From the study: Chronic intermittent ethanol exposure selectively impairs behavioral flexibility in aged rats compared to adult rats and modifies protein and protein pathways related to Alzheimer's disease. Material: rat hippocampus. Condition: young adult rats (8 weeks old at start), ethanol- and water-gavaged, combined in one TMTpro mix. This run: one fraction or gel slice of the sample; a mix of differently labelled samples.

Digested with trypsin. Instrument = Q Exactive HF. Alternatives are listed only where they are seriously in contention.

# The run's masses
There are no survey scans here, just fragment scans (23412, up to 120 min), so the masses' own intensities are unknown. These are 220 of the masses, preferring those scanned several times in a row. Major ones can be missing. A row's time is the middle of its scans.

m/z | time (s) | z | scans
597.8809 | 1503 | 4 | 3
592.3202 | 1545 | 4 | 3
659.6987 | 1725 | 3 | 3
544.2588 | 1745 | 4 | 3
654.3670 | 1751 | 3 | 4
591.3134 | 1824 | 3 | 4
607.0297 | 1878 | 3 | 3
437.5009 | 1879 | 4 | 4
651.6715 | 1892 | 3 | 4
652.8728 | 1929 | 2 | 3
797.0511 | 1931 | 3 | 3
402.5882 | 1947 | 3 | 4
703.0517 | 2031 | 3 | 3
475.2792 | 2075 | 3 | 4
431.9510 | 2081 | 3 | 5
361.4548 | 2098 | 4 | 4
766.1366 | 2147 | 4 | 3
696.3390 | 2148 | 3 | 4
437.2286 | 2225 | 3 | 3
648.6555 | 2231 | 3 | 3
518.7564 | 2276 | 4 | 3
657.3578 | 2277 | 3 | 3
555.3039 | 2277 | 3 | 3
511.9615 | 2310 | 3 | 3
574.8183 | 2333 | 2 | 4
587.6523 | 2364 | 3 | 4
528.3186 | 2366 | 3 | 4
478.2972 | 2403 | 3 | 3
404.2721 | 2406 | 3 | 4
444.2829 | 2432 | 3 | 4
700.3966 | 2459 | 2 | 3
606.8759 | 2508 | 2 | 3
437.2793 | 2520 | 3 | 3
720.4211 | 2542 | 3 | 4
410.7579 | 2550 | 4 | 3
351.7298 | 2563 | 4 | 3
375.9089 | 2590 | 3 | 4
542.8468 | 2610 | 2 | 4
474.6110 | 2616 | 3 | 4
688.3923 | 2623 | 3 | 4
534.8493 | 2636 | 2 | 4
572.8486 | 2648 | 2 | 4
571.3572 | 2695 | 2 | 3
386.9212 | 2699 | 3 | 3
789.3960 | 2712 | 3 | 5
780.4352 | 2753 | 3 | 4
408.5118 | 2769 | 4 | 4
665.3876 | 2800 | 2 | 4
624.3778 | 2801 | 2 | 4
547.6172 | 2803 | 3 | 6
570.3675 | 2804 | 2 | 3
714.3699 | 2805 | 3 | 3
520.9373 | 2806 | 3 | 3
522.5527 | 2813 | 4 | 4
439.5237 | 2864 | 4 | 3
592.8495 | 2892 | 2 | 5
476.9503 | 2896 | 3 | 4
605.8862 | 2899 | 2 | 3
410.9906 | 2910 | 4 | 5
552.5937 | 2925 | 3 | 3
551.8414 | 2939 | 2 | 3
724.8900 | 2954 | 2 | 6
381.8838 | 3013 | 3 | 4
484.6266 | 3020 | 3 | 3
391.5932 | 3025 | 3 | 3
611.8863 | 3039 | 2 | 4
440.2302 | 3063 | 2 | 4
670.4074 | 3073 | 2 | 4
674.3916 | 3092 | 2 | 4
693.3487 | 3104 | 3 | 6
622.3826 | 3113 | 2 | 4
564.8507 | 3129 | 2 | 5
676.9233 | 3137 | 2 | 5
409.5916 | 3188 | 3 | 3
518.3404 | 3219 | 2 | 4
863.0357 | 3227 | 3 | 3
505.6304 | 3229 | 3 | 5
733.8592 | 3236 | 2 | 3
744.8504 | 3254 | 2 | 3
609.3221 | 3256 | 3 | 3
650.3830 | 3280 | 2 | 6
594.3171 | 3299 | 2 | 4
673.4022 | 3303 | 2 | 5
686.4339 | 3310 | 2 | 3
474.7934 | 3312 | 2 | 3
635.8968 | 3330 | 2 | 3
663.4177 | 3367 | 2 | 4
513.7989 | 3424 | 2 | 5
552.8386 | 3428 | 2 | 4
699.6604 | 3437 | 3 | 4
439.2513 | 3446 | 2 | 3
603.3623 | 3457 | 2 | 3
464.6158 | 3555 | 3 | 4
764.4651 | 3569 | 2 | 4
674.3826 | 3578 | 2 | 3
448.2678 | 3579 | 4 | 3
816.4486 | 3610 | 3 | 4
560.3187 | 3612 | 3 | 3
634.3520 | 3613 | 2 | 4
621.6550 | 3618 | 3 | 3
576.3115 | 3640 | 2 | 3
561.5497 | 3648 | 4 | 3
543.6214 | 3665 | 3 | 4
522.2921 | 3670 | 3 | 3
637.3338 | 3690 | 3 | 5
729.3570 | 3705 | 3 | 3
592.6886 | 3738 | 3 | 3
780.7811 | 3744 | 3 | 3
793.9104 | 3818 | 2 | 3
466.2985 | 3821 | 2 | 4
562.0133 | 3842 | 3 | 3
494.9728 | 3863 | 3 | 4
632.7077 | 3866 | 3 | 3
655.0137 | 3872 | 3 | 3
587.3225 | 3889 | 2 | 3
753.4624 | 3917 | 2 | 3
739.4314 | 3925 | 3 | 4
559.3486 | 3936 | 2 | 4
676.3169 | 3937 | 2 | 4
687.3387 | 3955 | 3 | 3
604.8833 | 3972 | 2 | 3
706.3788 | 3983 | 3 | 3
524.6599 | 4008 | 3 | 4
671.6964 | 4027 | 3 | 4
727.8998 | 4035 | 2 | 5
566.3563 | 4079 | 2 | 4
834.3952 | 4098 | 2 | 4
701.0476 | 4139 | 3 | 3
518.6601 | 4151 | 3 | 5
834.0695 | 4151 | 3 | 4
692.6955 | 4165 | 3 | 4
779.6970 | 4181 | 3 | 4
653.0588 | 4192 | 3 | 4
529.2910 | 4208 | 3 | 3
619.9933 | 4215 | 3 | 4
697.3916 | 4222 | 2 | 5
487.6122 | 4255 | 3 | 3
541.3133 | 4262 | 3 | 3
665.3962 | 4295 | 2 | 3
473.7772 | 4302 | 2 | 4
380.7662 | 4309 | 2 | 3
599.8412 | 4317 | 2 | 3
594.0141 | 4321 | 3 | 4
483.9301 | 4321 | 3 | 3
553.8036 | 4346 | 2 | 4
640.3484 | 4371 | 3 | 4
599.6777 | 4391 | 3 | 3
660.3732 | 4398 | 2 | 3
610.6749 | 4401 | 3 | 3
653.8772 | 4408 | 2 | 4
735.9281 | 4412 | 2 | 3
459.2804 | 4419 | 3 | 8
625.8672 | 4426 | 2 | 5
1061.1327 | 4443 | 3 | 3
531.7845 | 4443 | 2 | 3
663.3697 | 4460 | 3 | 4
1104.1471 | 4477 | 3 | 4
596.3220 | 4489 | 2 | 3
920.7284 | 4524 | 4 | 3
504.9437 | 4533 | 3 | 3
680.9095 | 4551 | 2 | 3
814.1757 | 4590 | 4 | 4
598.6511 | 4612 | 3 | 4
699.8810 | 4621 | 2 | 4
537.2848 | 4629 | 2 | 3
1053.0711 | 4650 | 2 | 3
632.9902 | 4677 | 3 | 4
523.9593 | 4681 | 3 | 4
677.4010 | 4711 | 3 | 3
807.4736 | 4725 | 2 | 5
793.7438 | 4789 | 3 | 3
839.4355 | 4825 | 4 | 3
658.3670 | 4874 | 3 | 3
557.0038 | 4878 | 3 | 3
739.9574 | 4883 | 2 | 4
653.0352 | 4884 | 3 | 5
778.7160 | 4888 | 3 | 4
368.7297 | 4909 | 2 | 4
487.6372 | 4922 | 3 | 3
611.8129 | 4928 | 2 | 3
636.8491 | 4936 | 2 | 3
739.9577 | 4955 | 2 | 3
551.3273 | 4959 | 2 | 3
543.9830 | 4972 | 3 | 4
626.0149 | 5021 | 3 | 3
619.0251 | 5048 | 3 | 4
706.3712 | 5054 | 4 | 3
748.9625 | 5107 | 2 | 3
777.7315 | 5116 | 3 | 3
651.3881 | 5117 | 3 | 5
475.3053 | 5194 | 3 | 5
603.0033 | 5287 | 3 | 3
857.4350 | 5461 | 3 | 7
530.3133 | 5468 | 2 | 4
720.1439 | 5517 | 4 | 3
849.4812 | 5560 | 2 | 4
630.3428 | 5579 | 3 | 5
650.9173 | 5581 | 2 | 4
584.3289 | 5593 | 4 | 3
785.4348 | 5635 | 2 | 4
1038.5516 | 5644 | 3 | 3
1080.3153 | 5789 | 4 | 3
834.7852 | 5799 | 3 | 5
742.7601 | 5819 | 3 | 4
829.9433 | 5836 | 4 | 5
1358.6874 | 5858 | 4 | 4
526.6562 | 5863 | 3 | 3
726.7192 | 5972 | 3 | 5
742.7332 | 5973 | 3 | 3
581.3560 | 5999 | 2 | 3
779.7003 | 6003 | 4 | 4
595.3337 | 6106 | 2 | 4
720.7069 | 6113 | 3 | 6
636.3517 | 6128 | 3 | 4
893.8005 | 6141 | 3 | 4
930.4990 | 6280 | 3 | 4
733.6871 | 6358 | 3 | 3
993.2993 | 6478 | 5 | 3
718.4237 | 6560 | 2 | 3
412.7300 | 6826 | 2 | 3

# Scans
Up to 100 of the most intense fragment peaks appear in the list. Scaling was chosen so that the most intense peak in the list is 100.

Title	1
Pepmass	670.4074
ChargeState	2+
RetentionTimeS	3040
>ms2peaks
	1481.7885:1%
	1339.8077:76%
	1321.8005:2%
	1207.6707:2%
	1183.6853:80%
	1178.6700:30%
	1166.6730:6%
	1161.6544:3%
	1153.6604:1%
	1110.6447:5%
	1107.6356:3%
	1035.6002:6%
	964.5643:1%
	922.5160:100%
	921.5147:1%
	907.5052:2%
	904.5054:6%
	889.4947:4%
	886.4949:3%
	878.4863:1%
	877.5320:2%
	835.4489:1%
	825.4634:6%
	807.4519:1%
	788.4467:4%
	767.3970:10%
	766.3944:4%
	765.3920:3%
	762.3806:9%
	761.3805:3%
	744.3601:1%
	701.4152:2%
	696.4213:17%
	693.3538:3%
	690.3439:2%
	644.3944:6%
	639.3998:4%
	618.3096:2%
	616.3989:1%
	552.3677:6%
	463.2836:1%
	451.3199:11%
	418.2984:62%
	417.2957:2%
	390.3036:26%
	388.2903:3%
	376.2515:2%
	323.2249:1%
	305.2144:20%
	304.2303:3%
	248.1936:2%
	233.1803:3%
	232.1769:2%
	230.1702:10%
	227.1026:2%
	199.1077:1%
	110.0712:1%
Best candidate: (tmtpro)-LPEGSTK(tmtpro)
Reliability: 0.99
Interpreted peaks: 199.1077 is int(PE-28), 227.1026 is int(PE), 305.2144 is whole tag, 390.3036 is a1, 418.2984 is b1, 451.3199 is y1, 552.3677 is y2, 616.3989 is a3, 639.3998 is y3, 644.3944 is b3, 696.4213 is y4, 701.4152 is b4, 788.4467 is b5, 807.4519 is y5-18, 825.4634 is y5, 889.4947 is b6, 904.5054 is y6-18, 922.5160 is y6, 1339.8077 is p

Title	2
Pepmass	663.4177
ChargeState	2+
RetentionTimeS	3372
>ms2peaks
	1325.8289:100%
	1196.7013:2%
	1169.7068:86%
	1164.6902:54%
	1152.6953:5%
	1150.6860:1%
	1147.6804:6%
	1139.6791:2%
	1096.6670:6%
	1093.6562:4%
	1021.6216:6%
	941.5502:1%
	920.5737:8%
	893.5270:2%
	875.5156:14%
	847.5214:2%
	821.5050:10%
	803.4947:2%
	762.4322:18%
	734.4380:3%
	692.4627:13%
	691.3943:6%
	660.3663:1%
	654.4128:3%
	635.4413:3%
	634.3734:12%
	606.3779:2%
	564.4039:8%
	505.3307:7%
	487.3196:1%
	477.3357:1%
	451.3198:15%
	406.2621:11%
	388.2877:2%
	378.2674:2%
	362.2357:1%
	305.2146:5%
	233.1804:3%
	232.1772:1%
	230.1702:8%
Best candidate: (tmtpro)-TVEGALK(tmtpro)
Reliability: 0.99
Interpreted peaks: 305.2146 is whole tag, 378.2674 is a1, 406.2621 is b1, 451.3198 is y1, 477.3357 is a2, 487.3196 is b2-18, 505.3307 is b2, 564.4039 is y2, 606.3779 is a3, 634.3734 is b3, 635.4413 is y3, 654.4128 is p-18^2, 691.3943 is b4, 692.4627 is y4, 734.4380 is a5, 762.4322 is b5, 803.4947 is y5-18, 821.5050 is y5, 847.5214 is a6, 875.5156 is b6, 920.5737 is y6, 1325.8289 is p

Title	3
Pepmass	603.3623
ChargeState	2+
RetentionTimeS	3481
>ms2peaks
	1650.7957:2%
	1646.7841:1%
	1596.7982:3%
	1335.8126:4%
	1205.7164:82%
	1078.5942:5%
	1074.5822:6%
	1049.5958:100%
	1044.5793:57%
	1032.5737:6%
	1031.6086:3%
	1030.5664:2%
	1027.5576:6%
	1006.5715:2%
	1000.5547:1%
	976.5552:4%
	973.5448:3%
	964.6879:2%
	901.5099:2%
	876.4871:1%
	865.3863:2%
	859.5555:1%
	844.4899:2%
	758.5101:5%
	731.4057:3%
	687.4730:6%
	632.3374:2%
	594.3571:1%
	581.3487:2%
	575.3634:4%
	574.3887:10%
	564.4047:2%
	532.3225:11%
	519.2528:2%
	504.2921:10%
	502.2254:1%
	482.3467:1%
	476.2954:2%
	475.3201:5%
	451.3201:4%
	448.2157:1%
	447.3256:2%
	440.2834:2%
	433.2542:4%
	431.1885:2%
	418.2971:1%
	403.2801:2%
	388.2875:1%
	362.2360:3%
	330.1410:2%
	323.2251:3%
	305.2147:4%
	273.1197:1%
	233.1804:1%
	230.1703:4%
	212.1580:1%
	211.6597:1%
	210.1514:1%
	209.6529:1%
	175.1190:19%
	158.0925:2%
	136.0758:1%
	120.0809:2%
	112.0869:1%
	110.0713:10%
Best candidate: (tmtpro)-GIVIATGDR
Reliability: 0.99
Interpreted peaks: 112.0869 is R-17 immonium, 158.0925 is y1-17, 175.1190 is y1, 273.1197 is y2-17, 305.2147 is whole tag, 330.1410 is y3-17, 362.2360 is b1, 431.1885 is y4-17, 447.3256 is a2, 448.2157 is y4, 475.3201 is b2, 502.2254 is y5-17, 519.2528 is y5, 574.3887 is b3, 594.3571 is p-18^2, 632.3374 is y6, 687.4730 is b4, 731.4057 is y7, 758.5101 is b5, 844.4899 is y8, 859.5555 is b6, 1031.6086 is b8, 1205.7164 is p

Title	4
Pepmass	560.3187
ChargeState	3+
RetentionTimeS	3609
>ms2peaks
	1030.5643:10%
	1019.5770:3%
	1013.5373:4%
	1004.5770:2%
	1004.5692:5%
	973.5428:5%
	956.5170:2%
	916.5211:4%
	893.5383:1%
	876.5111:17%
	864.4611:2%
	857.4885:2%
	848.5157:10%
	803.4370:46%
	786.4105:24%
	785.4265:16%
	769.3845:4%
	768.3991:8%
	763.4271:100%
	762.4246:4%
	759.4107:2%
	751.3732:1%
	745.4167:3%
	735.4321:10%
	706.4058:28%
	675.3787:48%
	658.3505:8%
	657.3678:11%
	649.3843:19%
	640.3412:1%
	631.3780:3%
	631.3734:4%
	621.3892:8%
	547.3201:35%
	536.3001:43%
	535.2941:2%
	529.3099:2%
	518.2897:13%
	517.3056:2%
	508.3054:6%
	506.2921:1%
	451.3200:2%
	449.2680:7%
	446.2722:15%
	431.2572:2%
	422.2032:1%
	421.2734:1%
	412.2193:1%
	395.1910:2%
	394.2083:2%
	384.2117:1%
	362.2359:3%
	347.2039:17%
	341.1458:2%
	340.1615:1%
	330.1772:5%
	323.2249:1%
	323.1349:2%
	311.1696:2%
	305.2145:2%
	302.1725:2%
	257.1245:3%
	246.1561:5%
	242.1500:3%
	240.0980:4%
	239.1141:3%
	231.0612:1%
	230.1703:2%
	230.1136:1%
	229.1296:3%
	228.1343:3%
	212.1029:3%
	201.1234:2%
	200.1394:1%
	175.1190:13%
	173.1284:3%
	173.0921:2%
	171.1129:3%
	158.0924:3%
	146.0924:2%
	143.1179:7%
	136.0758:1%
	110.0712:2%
Best candidate: (tmtpro)-GSSLGGLQQTVTAR
Reliability: 0.99
Interpreted peaks: 143.1179 is int(LG-28), 158.0924 is y1-17, 171.1129 is int(LG), 173.0921 is int(TA), 173.1284 is int(SL-28), 175.1190 is y1, 201.1234 is int(SL), 212.1029 is int(QT-18), 228.1343 is int(LGG), 229.1296 is y2-17, 230.1136 is int(QT), 242.1500 is int(LQ), 246.1561 is y2, 257.1245 is int(QQ), 302.1725 is int(TVT), 305.2145 is whole tag, 330.1772 is y3-17, 347.2039 is y3, 362.2359 is b1, 421.2734 is a2, 431.2572 is b2-18, 446.2722 is y4, 449.2680 is b2, 508.3054 is a3, 518.2897 is b3-18, 529.3099 is y5-18, 536.3001 is b3, 547.3201 is y5, 621.3892 is a4, 631.3734 is b4-18, 649.3843 is b4, 657.3678 is y6-18, 658.3505 is y6-17, 675.3787 is y6, 706.4058 is b5, 735.4321 is a6, 745.4167 is b6-18, 763.4271 is b6, 785.4265 is y7-18, 786.4105 is y7-17, 803.4370 is y7, 848.5157 is a7, 876.5111 is b7, 916.5211 is y8, 956.5170 is y9-17, 973.5428 is y9, 1004.5692 is b8, 1013.5373 is y10-17, 1030.5643 is y10

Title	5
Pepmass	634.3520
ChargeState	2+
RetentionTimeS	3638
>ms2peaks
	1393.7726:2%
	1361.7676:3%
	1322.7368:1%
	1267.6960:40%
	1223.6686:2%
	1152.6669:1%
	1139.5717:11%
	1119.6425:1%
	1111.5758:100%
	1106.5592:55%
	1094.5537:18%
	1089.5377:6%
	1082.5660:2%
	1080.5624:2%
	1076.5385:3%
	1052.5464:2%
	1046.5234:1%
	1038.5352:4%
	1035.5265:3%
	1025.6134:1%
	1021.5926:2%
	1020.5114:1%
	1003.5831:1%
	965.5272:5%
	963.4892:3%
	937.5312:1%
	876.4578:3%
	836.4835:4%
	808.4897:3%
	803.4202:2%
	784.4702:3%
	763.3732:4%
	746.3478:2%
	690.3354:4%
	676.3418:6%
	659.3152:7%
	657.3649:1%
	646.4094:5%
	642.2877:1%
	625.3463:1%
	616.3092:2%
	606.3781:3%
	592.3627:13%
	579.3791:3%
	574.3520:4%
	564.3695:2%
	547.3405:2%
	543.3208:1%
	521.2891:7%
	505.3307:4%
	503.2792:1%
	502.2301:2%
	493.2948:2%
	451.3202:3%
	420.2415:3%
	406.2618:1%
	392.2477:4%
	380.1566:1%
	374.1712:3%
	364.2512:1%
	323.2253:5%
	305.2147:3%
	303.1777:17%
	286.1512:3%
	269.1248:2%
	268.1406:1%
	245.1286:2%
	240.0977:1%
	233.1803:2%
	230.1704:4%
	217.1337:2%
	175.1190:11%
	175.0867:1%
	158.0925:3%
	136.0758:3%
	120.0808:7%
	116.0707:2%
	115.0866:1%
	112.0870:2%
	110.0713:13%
Best candidate: (tmtpro)-SLSPFEQR
Reliability: 0.99
Interpreted peaks: 112.0870 is R-17 immonium, 120.0808 is F immonium, 158.0925 is y1-17, 175.1190 is y1, 286.1512 is y2-17, 303.1777 is y2, 305.2147 is whole tag, 364.2512 is a1, 374.1712 is int(PFE), 392.2477 is b1, 502.2301 is int(PFEQ), 505.3307 is b2, 564.3695 is a3, 574.3520 is b3-18, 592.3627 is b3, 625.3463 is p-18^2, 659.3152 is y5-17, 676.3418 is y5, 746.3478 is y6-17, 763.3732 is y6, 808.4897 is a5, 836.4835 is b5, 876.4578 is y7, 937.5312 is a6, 965.5272 is b6, 1267.6960 is p

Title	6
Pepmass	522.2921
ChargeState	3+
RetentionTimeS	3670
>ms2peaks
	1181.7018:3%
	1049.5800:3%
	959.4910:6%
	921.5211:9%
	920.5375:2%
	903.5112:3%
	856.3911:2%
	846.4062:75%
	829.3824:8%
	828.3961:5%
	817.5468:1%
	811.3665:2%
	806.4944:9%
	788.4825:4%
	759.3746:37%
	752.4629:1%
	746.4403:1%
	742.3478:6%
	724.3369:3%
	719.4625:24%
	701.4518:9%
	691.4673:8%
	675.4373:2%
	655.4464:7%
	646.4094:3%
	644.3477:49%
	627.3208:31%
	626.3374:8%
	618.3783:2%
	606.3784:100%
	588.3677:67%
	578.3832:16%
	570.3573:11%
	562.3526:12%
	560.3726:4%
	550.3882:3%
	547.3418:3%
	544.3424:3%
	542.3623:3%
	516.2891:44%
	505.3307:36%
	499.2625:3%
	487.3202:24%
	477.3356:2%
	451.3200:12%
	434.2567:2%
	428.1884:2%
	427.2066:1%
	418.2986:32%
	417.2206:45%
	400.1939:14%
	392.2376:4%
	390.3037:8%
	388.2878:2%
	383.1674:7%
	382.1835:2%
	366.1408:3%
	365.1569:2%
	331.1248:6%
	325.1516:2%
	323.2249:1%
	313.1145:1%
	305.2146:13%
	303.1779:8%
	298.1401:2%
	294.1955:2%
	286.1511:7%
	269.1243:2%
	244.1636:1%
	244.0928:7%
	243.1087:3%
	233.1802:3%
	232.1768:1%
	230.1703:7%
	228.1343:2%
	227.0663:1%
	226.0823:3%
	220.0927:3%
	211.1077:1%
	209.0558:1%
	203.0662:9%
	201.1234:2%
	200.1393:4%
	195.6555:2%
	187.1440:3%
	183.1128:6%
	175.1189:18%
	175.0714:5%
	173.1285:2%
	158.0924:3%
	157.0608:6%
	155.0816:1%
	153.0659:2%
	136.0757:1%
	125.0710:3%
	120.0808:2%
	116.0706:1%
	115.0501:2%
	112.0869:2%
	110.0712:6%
Best candidate: (tmtpro)-LSTLSDQVNQR
Reliability: 0.99
Interpreted peaks: 112.0869 is R-17 immonium, 158.0924 is y1-17, 173.1285 is int(LS-28), 175.0714 is int(SD-28), 175.1189 is y1, 183.1128 is int(LS-18), 200.1393 is int(QV-28), 201.1234 is int(LS), 203.0662 is int(SD), 228.1343 is int(QV), 243.1087 is int(NQ), 244.0928 is int(DQ), 286.1511 is y2-17, 303.1779 is y2, 305.2146 is whole tag, 313.1145 is int(SDQ-18), 331.1248 is int(SDQ), 390.3037 is a1, 400.1939 is y3-17, 417.2206 is y3, 418.2986 is b1, 477.3356 is a2, 487.3202 is b2-18, 499.2625 is y4-17, 505.3307 is b2, 516.2891 is y4, 578.3832 is a3, 588.3677 is b3-18, 606.3784 is b3, 627.3208 is y5-17, 644.3477 is y5, 691.4673 is a4, 701.4518 is b4-18, 719.4625 is b4, 742.3478 is y6-17, 759.3746 is y6, 788.4825 is b5-18, 806.4944 is b5, 828.3961 is y7-18, 829.3824 is y7-17, 846.4062 is y7, 903.5112 is b6-18, 921.5211 is b6, 959.4910 is y8, 1049.5800 is b7

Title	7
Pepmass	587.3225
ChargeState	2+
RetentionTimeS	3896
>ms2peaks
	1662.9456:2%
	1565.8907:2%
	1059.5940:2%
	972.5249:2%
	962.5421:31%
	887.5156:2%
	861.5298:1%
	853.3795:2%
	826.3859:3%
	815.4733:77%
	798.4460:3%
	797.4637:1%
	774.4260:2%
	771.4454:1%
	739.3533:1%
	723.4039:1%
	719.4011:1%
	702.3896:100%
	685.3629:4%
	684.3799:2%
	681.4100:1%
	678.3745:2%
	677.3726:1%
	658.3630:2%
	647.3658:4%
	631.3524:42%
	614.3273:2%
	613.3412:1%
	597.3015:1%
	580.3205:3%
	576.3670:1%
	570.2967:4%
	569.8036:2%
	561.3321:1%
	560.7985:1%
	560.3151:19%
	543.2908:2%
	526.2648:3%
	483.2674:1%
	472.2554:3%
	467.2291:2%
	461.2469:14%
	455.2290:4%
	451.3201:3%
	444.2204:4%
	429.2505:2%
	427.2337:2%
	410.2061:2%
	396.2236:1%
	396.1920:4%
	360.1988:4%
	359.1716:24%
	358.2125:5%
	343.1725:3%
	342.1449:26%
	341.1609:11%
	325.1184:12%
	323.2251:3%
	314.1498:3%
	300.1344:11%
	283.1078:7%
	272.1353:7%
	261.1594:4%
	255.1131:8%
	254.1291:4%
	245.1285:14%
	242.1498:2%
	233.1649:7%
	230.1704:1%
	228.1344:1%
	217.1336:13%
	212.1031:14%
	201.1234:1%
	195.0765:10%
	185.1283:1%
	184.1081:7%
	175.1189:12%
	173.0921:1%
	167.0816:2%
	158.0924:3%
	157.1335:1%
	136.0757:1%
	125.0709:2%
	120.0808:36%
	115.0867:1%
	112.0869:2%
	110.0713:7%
Best candidate: NPFLAAVTANR
Reliability: 0.99
Interpreted peaks: 112.0869 is R-17 immonium, 120.0808 is F immonium, 157.1335 is int(LA-28), 158.0924 is y1-17, 173.0921 is int(TA), 175.1189 is y1, 184.1081 is a2, 185.1283 is int(LA), 195.0765 is b2-17, 201.1234 is int(VT), 212.1031 is b2, 217.1336 is int(PF-28), 233.1649 is int(FL-28), 242.1498 is int(AAV), 245.1285 is int(PF), 261.1594 is int(FL), 272.1353 is y2-17, 341.1609 is b3-18, 342.1449 is b3-17, 343.1725 is y3-17, 358.2125 is int(PFL), 359.1716 is b3, 360.1988 is y3, 429.2505 is int(PFLA), 444.2204 is y4-17, 455.2290 is b4-17, 461.2469 is y4, 472.2554 is b4, 526.2648 is b5-17, 543.2908 is b5, 560.3151 is y5, 597.3015 is b6-17, 613.3412 is y6-18, 614.3273 is b6, 631.3524 is y6, 684.3799 is y7-18, 685.3629 is y7-17, 702.3896 is y7, 797.4637 is y8-18, 798.4460 is y8-17, 815.4733 is y8, 962.5421 is y9, 1059.5940 is y10

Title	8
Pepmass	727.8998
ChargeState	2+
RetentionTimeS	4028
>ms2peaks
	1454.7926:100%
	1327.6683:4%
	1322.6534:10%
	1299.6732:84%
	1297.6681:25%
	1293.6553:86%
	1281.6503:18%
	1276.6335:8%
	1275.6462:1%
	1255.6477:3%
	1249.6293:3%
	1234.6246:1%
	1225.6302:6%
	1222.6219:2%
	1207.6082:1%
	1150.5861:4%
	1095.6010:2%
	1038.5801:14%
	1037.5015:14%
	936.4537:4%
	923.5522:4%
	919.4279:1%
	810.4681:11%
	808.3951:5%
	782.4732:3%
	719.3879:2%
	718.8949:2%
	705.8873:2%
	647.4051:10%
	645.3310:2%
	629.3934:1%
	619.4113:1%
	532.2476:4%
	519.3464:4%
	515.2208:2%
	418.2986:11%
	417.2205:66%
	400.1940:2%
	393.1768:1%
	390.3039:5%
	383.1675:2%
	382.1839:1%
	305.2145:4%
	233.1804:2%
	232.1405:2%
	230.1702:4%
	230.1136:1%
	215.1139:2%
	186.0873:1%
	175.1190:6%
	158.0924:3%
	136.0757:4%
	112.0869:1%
Best candidate: (tmtpro)-LTQYIDGQGR
Reliability: 0.99
Interpreted peaks: 112.0869 is R-17 immonium, 136.0757 is Y immonium, 158.0924 is y1-17, 175.1190 is y1, 215.1139 is y2-17, 232.1405 is y2, 305.2145 is whole tag, 390.3039 is a1, 393.1768 is int(TQY), 400.1940 is y4-17, 417.2205 is y4, 418.2986 is b1, 515.2208 is y5-17, 519.3464 is b2, 532.2476 is y5, 619.4113 is a3, 629.3934 is b3-18, 645.3310 is y6, 647.4051 is b3, 718.8949 is p-18^2, 719.3879 is p-17^2, 782.4732 is a4, 808.3951 is y7, 810.4681 is b4, 919.4279 is y8-17, 923.5522 is b5, 936.4537 is y8, 1037.5015 is y9, 1038.5801 is b6, 1095.6010 is b7, 1454.7926 is p

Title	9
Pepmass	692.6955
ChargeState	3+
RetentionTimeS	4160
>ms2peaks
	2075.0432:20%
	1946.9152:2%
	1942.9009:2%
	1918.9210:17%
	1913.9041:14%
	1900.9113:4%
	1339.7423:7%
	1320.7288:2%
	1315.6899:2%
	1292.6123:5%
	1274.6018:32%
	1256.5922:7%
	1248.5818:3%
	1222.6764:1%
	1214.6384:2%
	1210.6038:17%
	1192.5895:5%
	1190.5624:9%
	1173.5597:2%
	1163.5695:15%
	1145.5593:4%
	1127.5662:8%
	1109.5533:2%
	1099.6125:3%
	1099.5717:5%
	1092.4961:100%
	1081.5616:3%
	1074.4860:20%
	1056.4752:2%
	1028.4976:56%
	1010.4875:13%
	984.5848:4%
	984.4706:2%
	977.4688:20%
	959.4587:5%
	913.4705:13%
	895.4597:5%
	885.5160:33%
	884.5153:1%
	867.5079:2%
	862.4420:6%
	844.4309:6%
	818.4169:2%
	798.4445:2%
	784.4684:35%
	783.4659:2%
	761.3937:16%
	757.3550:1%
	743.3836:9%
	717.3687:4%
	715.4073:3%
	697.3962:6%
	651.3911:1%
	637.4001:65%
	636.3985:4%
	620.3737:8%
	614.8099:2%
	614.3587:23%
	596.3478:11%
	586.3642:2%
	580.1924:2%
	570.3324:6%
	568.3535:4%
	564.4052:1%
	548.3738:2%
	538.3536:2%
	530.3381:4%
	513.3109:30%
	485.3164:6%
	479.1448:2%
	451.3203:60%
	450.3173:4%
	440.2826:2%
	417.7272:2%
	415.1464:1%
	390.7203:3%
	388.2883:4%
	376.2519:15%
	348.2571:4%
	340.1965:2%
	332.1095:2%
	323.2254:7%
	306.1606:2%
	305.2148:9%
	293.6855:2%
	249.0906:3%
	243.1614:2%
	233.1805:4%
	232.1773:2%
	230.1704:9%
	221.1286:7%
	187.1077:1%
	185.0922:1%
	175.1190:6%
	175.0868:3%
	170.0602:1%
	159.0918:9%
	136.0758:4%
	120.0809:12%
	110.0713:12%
Best candidate: (tmtpro)-AHTM(ox)TDDVTFWK(tmtpro)
Reliability: 0.99
Interpreted peaks: 110.0713 is H immonium, 120.0809 is F immonium, 159.0918 is W immonium, 249.0906 is int(TM(ox)), 305.2148 is whole tag, 332.1095 is int(TDD), 348.2571 is a1, 376.2519 is b1, 451.3203 is y1, 479.1448 is int(M(ox)TDD), 485.3164 is a2, 513.3109 is b2, 586.3642 is a3, 596.3478 is b3-18, 614.3587 is b3, 620.3737 is y2-17, 637.4001 is y2, 697.3962 is b4-64, 743.3836 is b4-18, 761.3937 is b4, 784.4684 is y3, 798.4445 is b5-64, 844.4309 is b5-18, 862.4420 is b5, 867.5079 is y4-18, 885.5160 is y4, 913.4705 is b6-64, 959.4587 is b6-18, 977.4688 is b6, 984.5848 is y5, 1028.4976 is b7-64, 1074.4860 is b7-18, 1092.4961 is b7, 1099.6125 is y6, 1127.5662 is b8-64, 1173.5597 is b8-18, 1214.6384 is y7, 1274.6018 is b9-18, 1292.6123 is b9, 1315.6899 is y8

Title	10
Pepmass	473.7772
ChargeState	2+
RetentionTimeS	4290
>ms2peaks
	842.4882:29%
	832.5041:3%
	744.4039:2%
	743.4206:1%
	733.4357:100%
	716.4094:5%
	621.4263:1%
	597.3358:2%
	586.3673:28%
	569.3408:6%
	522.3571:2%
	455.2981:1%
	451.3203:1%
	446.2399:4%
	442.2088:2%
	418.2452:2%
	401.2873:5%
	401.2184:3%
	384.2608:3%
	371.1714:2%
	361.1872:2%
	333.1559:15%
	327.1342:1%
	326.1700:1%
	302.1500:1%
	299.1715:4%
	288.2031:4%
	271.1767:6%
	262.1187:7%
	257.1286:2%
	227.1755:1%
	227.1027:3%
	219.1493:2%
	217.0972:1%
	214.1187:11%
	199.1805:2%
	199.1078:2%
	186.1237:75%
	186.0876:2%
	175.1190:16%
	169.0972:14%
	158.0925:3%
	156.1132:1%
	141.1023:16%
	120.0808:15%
Best candidate: NVFNALIR
Reliability: 0.99
Interpreted peaks: 120.0808 is F immonium, 158.0925 is y1-17, 175.1190 is y1, 186.0876 is int(NA), 186.1237 is a2, 199.1805 is int(LI-28), 214.1187 is b2, 227.1755 is int(LI), 262.1187 is int(FN), 271.1767 is y2-17, 288.2031 is y2, 299.1715 is int(NAL), 333.1559 is int(FNA), 361.1872 is b3, 384.2608 is y3-17, 401.2873 is y3, 446.2399 is int(FNAL), 455.2981 is y4-17, 569.3408 is y5-17, 586.3673 is y5, 716.4094 is y6-17, 733.4357 is y6, 832.5041 is y7

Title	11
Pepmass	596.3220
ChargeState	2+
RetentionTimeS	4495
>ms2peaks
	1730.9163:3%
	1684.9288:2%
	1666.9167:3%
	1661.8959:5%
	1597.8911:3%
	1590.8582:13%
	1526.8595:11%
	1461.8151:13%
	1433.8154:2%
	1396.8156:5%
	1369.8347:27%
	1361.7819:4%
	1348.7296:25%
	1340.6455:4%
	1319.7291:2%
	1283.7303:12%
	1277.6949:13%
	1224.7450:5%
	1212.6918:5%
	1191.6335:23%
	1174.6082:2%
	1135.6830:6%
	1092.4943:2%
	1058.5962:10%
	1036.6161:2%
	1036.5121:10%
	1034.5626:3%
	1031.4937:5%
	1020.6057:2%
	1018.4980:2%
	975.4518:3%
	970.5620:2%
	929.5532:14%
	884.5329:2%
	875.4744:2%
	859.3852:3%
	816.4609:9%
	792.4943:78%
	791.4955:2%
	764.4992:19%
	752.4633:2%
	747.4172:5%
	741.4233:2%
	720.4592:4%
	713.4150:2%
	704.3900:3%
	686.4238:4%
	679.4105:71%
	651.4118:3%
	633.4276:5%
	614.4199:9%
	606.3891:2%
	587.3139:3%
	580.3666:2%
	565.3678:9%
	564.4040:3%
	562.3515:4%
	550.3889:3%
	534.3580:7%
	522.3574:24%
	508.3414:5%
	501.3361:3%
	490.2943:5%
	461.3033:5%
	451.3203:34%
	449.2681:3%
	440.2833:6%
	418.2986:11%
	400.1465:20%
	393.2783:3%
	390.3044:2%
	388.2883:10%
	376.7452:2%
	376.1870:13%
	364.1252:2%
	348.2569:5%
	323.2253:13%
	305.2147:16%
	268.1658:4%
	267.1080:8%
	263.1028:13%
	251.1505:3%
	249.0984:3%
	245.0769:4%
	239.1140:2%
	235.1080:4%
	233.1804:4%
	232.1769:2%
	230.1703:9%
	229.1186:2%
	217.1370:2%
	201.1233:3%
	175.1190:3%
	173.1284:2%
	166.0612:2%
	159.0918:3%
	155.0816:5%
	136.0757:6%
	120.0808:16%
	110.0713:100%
Best candidate: (tmtpro)-LFNIHED
Reliability: 0.95
Interpreted peaks: 110.0713 is H immonium, 120.0808 is F immonium, 245.0769 is y2-18, 305.2147 is whole tag, 390.3044 is a1, 400.1465 is y3, 418.2986 is b1, 565.3678 is b2, 587.3139 is p-18^2, 651.4118 is a3, 679.4105 is b3, 764.4992 is a4, 792.4943 is b4, 929.5532 is b5, 1058.5962 is b6, 1191.6335 is p

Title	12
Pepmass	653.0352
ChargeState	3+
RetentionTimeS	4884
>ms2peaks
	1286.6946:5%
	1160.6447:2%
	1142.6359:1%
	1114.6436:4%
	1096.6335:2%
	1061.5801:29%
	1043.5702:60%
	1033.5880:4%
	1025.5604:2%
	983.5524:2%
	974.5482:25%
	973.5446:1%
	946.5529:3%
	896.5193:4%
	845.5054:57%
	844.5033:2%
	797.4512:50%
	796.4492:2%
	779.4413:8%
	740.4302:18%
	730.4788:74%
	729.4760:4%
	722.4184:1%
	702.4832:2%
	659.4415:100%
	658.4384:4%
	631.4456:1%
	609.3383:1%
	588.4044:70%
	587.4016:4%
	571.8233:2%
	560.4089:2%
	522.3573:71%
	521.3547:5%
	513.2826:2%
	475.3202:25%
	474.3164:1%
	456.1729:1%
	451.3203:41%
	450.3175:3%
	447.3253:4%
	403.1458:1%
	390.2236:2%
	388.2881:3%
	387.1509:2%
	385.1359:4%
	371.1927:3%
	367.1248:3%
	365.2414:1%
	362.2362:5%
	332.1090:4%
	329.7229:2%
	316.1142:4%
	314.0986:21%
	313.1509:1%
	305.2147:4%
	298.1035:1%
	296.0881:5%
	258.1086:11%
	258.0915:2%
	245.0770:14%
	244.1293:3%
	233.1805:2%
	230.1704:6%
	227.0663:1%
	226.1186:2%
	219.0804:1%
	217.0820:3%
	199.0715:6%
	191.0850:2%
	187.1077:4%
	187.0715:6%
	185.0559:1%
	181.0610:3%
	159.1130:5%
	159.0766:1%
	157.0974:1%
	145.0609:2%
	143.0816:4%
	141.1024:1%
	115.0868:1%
Best candidate: (tmtpro)-GILAADESVGSMAK(tmtpro)
Reliability: 0.99
Interpreted peaks: 115.0868 is int(AA-28), 143.0816 is int(AA), 145.0609 is int(GS), 157.0974 is int(VG), 159.0766 is int(AD-28), 159.1130 is int(SV-28), 187.0715 is int(AD), 187.1077 is int(SV), 191.0850 is int(SM-28), 199.0715 is int(ES-18), 217.0820 is int(ES), 219.0804 is int(SM), 226.1186 is int(SVG-18), 227.0663 is int(DE-18), 244.1293 is int(SVG), 245.0770 is int(DE), 258.1086 is int(AAD), 298.1035 is int(ADE-18), 305.2147 is whole tag, 314.0986 is int(DES-18), 316.1142 is int(ADE), 332.1090 is int(DES), 362.2362 is b1, 371.1927 is int(LAAD), 387.1509 is int(AADE), 390.2236 is y5-18^2, 403.1458 is int(ADES), 447.3253 is a2, 451.3203 is y1, 475.3202 is b2, 522.3573 is y2, 560.4089 is a3, 588.4044 is b3, 631.4456 is a4, 659.4415 is b4, 702.4832 is a5, 722.4184 is y4-18, 730.4788 is b5, 740.4302 is y4, 779.4413 is y5-18, 797.4512 is y5, 845.5054 is b6, 896.5193 is y6, 946.5529 is a7, 974.5482 is b7, 983.5524 is y7, 1033.5880 is a8, 1043.5702 is b8-18, 1061.5801 is b8, 1142.6359 is b9-18, 1160.6447 is b9, 1286.6946 is b11-18

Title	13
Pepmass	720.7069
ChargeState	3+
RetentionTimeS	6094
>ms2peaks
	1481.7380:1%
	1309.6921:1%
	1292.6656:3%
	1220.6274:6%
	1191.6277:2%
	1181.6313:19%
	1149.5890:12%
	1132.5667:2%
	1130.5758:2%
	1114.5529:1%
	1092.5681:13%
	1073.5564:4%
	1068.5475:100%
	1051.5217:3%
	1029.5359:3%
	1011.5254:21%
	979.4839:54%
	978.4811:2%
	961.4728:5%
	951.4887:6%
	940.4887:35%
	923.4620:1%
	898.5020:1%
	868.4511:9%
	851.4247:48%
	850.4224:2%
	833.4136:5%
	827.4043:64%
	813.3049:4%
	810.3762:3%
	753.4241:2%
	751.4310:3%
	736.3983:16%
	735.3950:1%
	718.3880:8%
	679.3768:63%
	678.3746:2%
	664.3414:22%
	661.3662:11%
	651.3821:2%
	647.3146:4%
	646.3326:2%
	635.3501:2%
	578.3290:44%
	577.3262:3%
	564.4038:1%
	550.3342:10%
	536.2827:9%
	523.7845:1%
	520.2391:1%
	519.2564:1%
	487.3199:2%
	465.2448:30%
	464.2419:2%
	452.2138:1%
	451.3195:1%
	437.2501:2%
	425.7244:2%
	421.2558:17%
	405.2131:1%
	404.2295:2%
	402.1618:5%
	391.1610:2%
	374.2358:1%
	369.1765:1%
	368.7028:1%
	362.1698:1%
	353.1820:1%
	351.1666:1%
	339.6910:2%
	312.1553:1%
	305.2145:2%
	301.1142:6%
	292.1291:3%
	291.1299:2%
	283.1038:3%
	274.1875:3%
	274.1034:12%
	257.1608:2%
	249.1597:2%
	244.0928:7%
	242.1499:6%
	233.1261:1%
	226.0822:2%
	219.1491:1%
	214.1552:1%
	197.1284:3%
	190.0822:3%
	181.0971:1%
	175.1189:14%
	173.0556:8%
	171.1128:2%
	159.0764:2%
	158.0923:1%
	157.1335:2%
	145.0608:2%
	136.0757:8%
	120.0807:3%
Best candidate: (tmtpro)-C(cam)ITGDQLGALYQDFVR
Reliability: 0.99
Interpreted peaks: 120.0807 is F immonium, 136.0757 is Y immonium, 145.0608 is int(GD-28), 158.0923 is y1-17, 159.0764 is int(TG), 171.1128 is int(LG), 173.0556 is int(GD), 175.1189 is y1, 214.1552 is int(QL-28), 242.1499 is int(QL), 244.0928 is int(DQ), 257.1608 is y2-17, 274.1034 is int(TGD), 274.1875 is y2, 292.1291 is int(YQ), 301.1142 is int(GDQ), 305.2145 is whole tag, 362.1698 is int(DFV), 391.1610 is int(QDF), 402.1618 is int(TGDQ), 404.2295 is y3-17, 405.2131 is int(LYQ), 421.2558 is y3, 437.2501 is a1, 465.2448 is b1, 519.2564 is y4-17, 520.2391 is int(LYQD), 536.2827 is y4, 550.3342 is a2, 578.3290 is b2, 646.3326 is y5-18, 647.3146 is y5-17, 651.3821 is a3, 661.3662 is b3-18, 664.3414 is y5, 679.3768 is b3, 718.3880 is b4-18, 736.3983 is b4, 810.3762 is y6-17, 827.4043 is y6, 833.4136 is b5-18, 851.4247 is b5, 923.4620 is y7-17, 940.4887 is y7, 951.4887 is a6, 961.4728 is b6-18, 979.4839 is b6, 1011.5254 is y8, 1051.5217 is y9-17, 1068.5475 is y9, 1092.5681 is b7, 1132.5667 is b8-17, 1149.5890 is b8, 1181.6313 is y10, 1220.6274 is b9, 1292.6656 is y11-17, 1309.6921 is y11, 1481.7380 is y13

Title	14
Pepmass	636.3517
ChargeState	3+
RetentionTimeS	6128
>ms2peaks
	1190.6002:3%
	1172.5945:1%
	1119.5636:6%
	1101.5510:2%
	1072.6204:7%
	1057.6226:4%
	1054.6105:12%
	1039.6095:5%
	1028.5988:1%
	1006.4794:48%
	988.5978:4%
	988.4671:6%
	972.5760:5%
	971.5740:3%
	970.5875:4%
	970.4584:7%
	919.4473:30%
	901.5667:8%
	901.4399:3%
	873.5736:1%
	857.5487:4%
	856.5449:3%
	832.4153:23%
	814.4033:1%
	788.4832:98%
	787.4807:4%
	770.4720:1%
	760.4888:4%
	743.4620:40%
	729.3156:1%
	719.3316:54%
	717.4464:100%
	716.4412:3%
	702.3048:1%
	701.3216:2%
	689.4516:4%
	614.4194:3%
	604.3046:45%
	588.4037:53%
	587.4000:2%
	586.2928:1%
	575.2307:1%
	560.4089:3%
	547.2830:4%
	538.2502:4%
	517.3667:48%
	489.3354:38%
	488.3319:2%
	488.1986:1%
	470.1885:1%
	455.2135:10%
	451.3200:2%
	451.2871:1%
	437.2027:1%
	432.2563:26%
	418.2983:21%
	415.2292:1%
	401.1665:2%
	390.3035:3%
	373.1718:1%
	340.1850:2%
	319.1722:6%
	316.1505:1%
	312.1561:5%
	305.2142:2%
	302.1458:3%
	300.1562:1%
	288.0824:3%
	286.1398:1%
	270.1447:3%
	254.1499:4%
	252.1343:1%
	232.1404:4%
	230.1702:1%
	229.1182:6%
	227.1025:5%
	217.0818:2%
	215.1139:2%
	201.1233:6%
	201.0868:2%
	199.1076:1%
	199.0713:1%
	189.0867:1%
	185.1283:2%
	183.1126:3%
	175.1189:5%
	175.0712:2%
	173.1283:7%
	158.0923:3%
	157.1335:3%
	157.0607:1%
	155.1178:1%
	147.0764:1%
Best candidate: (tmtpro)-LAVEALSSLDGDLSGR
Reliability: 0.99
Interpreted peaks: 147.0764 is int(SS-28), 157.0607 is int(SS-18), 157.1335 is int(AL-28), 158.0923 is y1-17, 173.1283 is int(LS-28), 175.0712 is int(SS), 175.1189 is y1, 183.1126 is int(LS-18), 185.1283 is int(AL), 201.0868 is int(EA), 201.1233 is int(LS), 215.1139 is y2-17, 229.1182 is int(VE), 232.1404 is y2, 286.1398 is int(LDG), 288.0824 is int(DGD), 300.1562 is int(AVE), 302.1458 is y3-17, 305.2142 is whole tag, 316.1505 is int(SLD), 319.1722 is y3, 373.1718 is int(SLDG), 390.3035 is a1, 401.1665 is int(LDGD), 415.2292 is y4-17, 418.2983 is b1, 432.2563 is y4, 489.3354 is b2, 547.2830 is y5, 560.4089 is a3, 586.2928 is y6-18, 588.4037 is b3, 604.3046 is y6, 689.4516 is a4, 701.3216 is y7-18, 702.3048 is y7-17, 717.4464 is b4, 719.3316 is y7, 760.4888 is a5, 770.4720 is b5-18, 788.4832 is b5, 814.4033 is y8-18, 832.4153 is y8, 873.5736 is a6, 901.4399 is y9-18, 901.5667 is b6, 919.4473 is y9, 970.5875 is b7-18, 988.4671 is y10-18, 988.5978 is b7, 1006.4794 is y10, 1057.6226 is b8-18, 1101.5510 is y11-18, 1119.5636 is y11, 1172.5945 is y12-18, 1190.6002 is y12

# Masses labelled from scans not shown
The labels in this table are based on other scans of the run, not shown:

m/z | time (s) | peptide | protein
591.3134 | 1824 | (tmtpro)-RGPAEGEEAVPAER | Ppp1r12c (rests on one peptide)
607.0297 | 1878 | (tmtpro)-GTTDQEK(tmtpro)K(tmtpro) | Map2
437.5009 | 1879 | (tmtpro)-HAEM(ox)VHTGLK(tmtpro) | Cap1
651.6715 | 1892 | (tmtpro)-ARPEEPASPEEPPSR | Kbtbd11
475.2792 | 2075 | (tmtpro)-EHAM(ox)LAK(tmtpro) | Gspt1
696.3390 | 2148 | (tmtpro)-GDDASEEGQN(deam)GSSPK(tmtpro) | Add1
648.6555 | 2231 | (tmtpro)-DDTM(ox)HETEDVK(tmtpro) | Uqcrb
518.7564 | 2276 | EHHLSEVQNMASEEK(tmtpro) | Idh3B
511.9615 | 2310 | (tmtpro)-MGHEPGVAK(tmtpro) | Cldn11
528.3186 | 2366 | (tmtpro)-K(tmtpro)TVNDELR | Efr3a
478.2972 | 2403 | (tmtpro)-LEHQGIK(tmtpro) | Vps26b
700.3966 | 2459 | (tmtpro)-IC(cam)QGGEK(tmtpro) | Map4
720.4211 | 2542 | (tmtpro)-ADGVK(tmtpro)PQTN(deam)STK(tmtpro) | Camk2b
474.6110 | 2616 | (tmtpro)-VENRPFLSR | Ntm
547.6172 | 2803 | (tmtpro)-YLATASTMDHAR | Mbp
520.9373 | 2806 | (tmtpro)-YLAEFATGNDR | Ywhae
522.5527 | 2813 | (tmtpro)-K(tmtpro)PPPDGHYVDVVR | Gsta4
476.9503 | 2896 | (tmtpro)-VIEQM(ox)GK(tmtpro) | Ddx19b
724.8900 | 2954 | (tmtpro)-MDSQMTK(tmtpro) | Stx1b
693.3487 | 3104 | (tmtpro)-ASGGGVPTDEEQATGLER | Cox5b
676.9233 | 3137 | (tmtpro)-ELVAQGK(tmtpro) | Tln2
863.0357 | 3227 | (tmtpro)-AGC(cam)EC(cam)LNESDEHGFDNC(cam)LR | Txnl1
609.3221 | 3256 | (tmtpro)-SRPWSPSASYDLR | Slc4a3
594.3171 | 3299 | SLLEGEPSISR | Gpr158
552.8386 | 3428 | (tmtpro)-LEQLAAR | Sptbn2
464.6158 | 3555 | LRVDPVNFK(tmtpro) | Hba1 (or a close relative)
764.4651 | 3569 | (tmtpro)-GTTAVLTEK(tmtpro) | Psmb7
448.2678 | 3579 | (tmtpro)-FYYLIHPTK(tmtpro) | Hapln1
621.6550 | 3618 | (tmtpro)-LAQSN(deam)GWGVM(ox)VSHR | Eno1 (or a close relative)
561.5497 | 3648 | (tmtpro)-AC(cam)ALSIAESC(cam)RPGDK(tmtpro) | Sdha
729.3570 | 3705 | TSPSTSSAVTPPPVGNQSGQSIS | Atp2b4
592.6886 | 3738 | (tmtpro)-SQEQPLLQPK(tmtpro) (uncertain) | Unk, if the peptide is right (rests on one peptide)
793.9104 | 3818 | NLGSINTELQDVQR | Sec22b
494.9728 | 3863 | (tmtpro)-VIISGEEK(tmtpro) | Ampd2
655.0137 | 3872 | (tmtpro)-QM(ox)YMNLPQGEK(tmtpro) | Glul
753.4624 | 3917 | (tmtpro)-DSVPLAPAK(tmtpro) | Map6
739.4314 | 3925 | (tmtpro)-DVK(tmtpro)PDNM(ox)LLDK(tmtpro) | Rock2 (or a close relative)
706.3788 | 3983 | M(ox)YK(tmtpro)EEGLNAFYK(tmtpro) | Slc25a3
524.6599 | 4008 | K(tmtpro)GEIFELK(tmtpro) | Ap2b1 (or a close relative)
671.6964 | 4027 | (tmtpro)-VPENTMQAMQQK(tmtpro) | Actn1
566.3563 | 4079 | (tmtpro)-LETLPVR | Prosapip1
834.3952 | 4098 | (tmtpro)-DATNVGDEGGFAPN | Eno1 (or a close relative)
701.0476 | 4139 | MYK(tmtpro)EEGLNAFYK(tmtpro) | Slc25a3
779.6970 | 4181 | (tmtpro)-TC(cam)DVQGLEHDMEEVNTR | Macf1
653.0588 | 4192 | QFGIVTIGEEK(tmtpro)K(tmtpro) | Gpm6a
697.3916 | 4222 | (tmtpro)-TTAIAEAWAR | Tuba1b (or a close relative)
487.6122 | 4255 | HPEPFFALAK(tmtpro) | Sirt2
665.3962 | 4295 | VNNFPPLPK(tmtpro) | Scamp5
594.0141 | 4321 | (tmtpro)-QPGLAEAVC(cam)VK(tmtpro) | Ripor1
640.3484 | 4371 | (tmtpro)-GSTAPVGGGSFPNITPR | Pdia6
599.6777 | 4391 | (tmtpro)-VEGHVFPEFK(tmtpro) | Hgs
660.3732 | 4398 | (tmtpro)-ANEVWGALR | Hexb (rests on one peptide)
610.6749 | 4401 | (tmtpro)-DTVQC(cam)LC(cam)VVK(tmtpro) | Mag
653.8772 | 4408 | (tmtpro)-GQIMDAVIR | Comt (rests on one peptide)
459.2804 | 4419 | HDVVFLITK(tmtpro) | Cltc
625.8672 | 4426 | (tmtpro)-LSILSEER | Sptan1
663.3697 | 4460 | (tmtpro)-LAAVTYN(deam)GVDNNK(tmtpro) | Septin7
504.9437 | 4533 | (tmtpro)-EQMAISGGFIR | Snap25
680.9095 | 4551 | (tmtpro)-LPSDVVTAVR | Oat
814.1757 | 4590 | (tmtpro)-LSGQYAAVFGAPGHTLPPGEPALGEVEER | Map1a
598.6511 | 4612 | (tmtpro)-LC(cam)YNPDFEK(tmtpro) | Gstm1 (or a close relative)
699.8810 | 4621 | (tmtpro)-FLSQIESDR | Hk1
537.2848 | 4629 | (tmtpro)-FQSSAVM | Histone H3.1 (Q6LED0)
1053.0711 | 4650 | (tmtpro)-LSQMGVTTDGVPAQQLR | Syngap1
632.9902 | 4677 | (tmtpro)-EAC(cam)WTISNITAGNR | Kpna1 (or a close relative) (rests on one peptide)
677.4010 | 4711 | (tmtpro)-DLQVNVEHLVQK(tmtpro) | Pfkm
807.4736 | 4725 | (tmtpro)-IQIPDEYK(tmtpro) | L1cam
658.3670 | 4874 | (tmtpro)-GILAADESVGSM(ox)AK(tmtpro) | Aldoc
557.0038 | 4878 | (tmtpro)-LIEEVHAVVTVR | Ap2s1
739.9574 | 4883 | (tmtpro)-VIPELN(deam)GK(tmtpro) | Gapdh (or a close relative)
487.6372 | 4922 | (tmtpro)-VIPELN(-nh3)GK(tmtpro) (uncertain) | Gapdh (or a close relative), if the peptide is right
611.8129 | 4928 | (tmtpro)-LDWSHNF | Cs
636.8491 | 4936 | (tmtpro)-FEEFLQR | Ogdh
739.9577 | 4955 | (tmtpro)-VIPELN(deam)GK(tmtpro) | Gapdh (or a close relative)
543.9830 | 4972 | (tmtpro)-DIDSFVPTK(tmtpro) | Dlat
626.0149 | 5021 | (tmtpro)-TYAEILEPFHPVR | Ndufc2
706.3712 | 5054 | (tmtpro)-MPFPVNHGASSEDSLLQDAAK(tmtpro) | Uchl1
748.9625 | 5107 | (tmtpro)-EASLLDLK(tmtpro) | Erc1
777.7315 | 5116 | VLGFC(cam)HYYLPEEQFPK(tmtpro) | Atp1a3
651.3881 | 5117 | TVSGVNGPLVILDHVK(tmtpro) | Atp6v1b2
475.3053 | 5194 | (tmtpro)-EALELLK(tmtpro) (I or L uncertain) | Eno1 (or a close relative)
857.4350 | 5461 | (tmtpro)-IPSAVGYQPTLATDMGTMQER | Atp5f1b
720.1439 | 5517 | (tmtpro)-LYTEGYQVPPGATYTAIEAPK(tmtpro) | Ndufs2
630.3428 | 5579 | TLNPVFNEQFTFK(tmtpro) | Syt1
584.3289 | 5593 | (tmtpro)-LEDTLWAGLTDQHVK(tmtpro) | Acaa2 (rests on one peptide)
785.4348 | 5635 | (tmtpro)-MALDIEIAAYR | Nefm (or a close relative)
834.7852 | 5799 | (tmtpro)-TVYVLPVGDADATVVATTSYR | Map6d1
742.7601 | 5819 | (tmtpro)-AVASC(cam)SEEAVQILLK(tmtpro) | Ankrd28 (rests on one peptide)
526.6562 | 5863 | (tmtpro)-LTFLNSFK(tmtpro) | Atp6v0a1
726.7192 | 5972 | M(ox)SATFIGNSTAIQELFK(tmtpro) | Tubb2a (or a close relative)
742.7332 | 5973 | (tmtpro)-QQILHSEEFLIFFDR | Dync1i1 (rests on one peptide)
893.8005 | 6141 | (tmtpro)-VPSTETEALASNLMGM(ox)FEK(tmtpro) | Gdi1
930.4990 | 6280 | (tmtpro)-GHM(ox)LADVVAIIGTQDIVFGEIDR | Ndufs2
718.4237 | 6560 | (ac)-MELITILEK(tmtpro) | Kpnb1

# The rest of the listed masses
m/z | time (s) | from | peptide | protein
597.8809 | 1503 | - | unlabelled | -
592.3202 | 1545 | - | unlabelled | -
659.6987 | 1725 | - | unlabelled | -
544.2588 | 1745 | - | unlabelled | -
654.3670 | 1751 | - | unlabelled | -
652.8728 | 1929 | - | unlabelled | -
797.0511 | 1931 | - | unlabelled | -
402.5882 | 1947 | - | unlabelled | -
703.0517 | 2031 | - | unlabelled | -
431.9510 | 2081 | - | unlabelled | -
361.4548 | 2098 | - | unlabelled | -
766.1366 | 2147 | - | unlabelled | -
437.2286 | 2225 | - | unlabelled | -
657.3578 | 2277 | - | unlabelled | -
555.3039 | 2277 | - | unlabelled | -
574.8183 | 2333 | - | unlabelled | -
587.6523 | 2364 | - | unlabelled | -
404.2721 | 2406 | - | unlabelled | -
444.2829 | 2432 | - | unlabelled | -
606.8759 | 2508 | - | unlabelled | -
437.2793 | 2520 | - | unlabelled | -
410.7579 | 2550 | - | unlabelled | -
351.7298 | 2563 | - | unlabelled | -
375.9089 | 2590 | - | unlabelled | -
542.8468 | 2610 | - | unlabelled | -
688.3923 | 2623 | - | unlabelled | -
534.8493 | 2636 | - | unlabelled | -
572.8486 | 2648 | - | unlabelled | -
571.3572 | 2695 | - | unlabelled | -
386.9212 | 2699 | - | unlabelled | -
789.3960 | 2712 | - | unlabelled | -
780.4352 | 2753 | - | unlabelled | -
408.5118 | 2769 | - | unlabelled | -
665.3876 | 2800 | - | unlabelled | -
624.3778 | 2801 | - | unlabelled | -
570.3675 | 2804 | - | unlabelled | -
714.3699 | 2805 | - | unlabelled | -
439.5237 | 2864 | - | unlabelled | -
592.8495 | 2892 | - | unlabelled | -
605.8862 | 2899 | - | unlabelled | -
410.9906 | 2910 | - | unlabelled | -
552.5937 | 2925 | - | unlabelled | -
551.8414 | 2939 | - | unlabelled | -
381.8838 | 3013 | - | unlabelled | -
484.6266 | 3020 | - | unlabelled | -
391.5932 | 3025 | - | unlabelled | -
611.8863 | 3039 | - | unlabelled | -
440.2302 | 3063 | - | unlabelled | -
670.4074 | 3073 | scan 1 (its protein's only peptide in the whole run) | (tmtpro)-LPEGSTK(tmtpro) | Nudcd1 (rests on one peptide)
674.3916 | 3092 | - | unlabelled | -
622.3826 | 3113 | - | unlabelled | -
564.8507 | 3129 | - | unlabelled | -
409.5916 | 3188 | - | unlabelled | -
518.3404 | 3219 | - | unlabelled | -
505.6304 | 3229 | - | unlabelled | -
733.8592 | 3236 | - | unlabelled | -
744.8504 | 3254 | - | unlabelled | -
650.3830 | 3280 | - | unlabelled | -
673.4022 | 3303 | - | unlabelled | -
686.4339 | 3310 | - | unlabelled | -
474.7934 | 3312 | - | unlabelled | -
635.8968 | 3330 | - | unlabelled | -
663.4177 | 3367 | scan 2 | (tmtpro)-TVEGALK(tmtpro) | Immt
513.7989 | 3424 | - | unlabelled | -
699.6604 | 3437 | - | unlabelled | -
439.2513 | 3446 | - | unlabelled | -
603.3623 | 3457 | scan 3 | (tmtpro)-GIVIATGDR | Atp1a2
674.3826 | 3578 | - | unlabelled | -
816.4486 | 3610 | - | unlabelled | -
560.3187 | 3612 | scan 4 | (tmtpro)-GSSLGGLQQTVTAR | Ptprs
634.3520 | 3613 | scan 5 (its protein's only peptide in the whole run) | (tmtpro)-SLSPFEQR | Uqcrq (rests on one peptide)
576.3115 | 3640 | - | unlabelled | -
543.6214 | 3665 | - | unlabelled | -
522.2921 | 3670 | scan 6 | (tmtpro)-LSTLSDQVNQR | Myo18a
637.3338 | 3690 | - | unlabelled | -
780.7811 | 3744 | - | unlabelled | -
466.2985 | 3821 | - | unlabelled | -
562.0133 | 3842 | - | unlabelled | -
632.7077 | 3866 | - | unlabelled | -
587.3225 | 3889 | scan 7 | NPFLAAVTANR | Por
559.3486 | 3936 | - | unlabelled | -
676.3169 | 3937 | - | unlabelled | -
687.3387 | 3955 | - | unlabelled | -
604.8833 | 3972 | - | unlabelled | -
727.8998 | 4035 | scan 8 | (tmtpro)-LTQYIDGQGR | Camk2b (or a close relative)
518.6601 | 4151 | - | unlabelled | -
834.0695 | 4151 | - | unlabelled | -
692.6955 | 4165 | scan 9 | (tmtpro)-AHTM(ox)TDDVTFWK(tmtpro) | Cltc
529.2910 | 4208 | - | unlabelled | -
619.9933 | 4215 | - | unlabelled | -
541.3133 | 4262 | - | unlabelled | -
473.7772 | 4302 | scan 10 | NVFNALIR | Slc25a11
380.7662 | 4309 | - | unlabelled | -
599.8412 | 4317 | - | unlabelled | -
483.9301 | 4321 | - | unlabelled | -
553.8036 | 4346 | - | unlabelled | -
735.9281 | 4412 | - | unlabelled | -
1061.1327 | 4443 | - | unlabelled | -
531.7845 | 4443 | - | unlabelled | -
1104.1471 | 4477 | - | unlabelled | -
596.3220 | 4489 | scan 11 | (tmtpro)-LFNIHED | Aifm1
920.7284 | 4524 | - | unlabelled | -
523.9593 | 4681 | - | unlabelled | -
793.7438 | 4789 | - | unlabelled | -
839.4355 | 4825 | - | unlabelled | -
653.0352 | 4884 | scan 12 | (tmtpro)-GILAADESVGSMAK(tmtpro) | Aldoc
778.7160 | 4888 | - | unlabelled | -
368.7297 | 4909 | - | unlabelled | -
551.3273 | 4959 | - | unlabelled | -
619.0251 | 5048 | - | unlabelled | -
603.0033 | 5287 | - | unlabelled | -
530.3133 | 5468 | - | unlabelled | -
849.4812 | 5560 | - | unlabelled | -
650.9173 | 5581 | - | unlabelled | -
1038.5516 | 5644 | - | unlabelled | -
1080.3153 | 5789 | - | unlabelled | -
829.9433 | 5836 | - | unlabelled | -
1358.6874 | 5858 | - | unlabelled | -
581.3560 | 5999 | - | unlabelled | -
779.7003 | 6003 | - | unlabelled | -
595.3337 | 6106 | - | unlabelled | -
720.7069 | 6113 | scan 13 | (tmtpro)-C(cam)ITGDQLGALYQDFVR | Eno2
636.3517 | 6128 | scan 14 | (tmtpro)-LAVEALSSLDGDLSGR | Ckb
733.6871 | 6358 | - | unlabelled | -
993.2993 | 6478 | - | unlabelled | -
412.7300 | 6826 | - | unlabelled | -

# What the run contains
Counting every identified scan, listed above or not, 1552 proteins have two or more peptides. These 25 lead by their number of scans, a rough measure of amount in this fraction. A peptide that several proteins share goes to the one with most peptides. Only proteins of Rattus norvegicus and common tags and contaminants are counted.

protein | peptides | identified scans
Actin, cytoplasmic 1 (Actb, P60711) (or a close relative) | 9 | 73
Tubulin beta-5 chain (Tubb5, P69897) | 19 | 63
Myelin proteolipid protein (Plp1, P60203) | 7 | 60
ATP synthase F(1) complex catalytic subunit beta, mitochondrial (Atp5f1b, P10719) | 14 | 50
Clathrin heavy chain 1 (Cltc, P11442) | 27 | 49
Glyceraldehyde-3-phosphate dehydrogenase (Gapdh, P04797) | 16 | 46
ATP synthase F(1) complex subunit alpha, mitochondrial (Atp5f1a, P15999) | 16 | 46
Spectrin alpha chain, non-erythrocytic 1 (Sptan1, P16086) | 37 | 44
Tubulin alpha-1B chain (Tuba1b, Q6P9V9) (or a close relative) | 18 | 43
Alpha-enolase (Eno1, P04764) | 16 | 43
Myelin basic protein (Mbp, P02688) | 8 | 42
Sodium/potassium-transporting ATPase subunit alpha-3 (Atp1a3, P06687) | 24 | 37
Fructose-bisphosphate aldolase A (Aldoa, P05065) | 9 | 37
Cytoplasmic dynein 1 heavy chain 1 (Dync1h1, P38650) | 29 | 36
Spectrin beta chain (Sptbn1, A6JQC5) | 23 | 35
Microtubule-associated protein 2 (Map2, P15146) | 22 | 35
Dihydropyrimidinase-related protein 2 (Dpysl2, P47942) | 9 | 35
Fructose-bisphosphate aldolase C (Aldoc, P09117) | 7 | 32
Synapsin-1 (Syn1, P09951) | 15 | 31
Creatine kinase B-type (Ckb, P07335) | 12 | 31
Microtubule-associated protein 1A (Map1a, P34926) | 19 | 30
L-lactate dehydrogenase B chain (Ldhb, P42123) | 10 | 30
Heat shock cognate 71 kDa protein (Hspa8, P63018) | 14 | 29
Protein piccolo (Pclo, Q9JKS6) | 19 | 28
Ankyrin 2 (Ank2, F1M5N3) | 22 | 27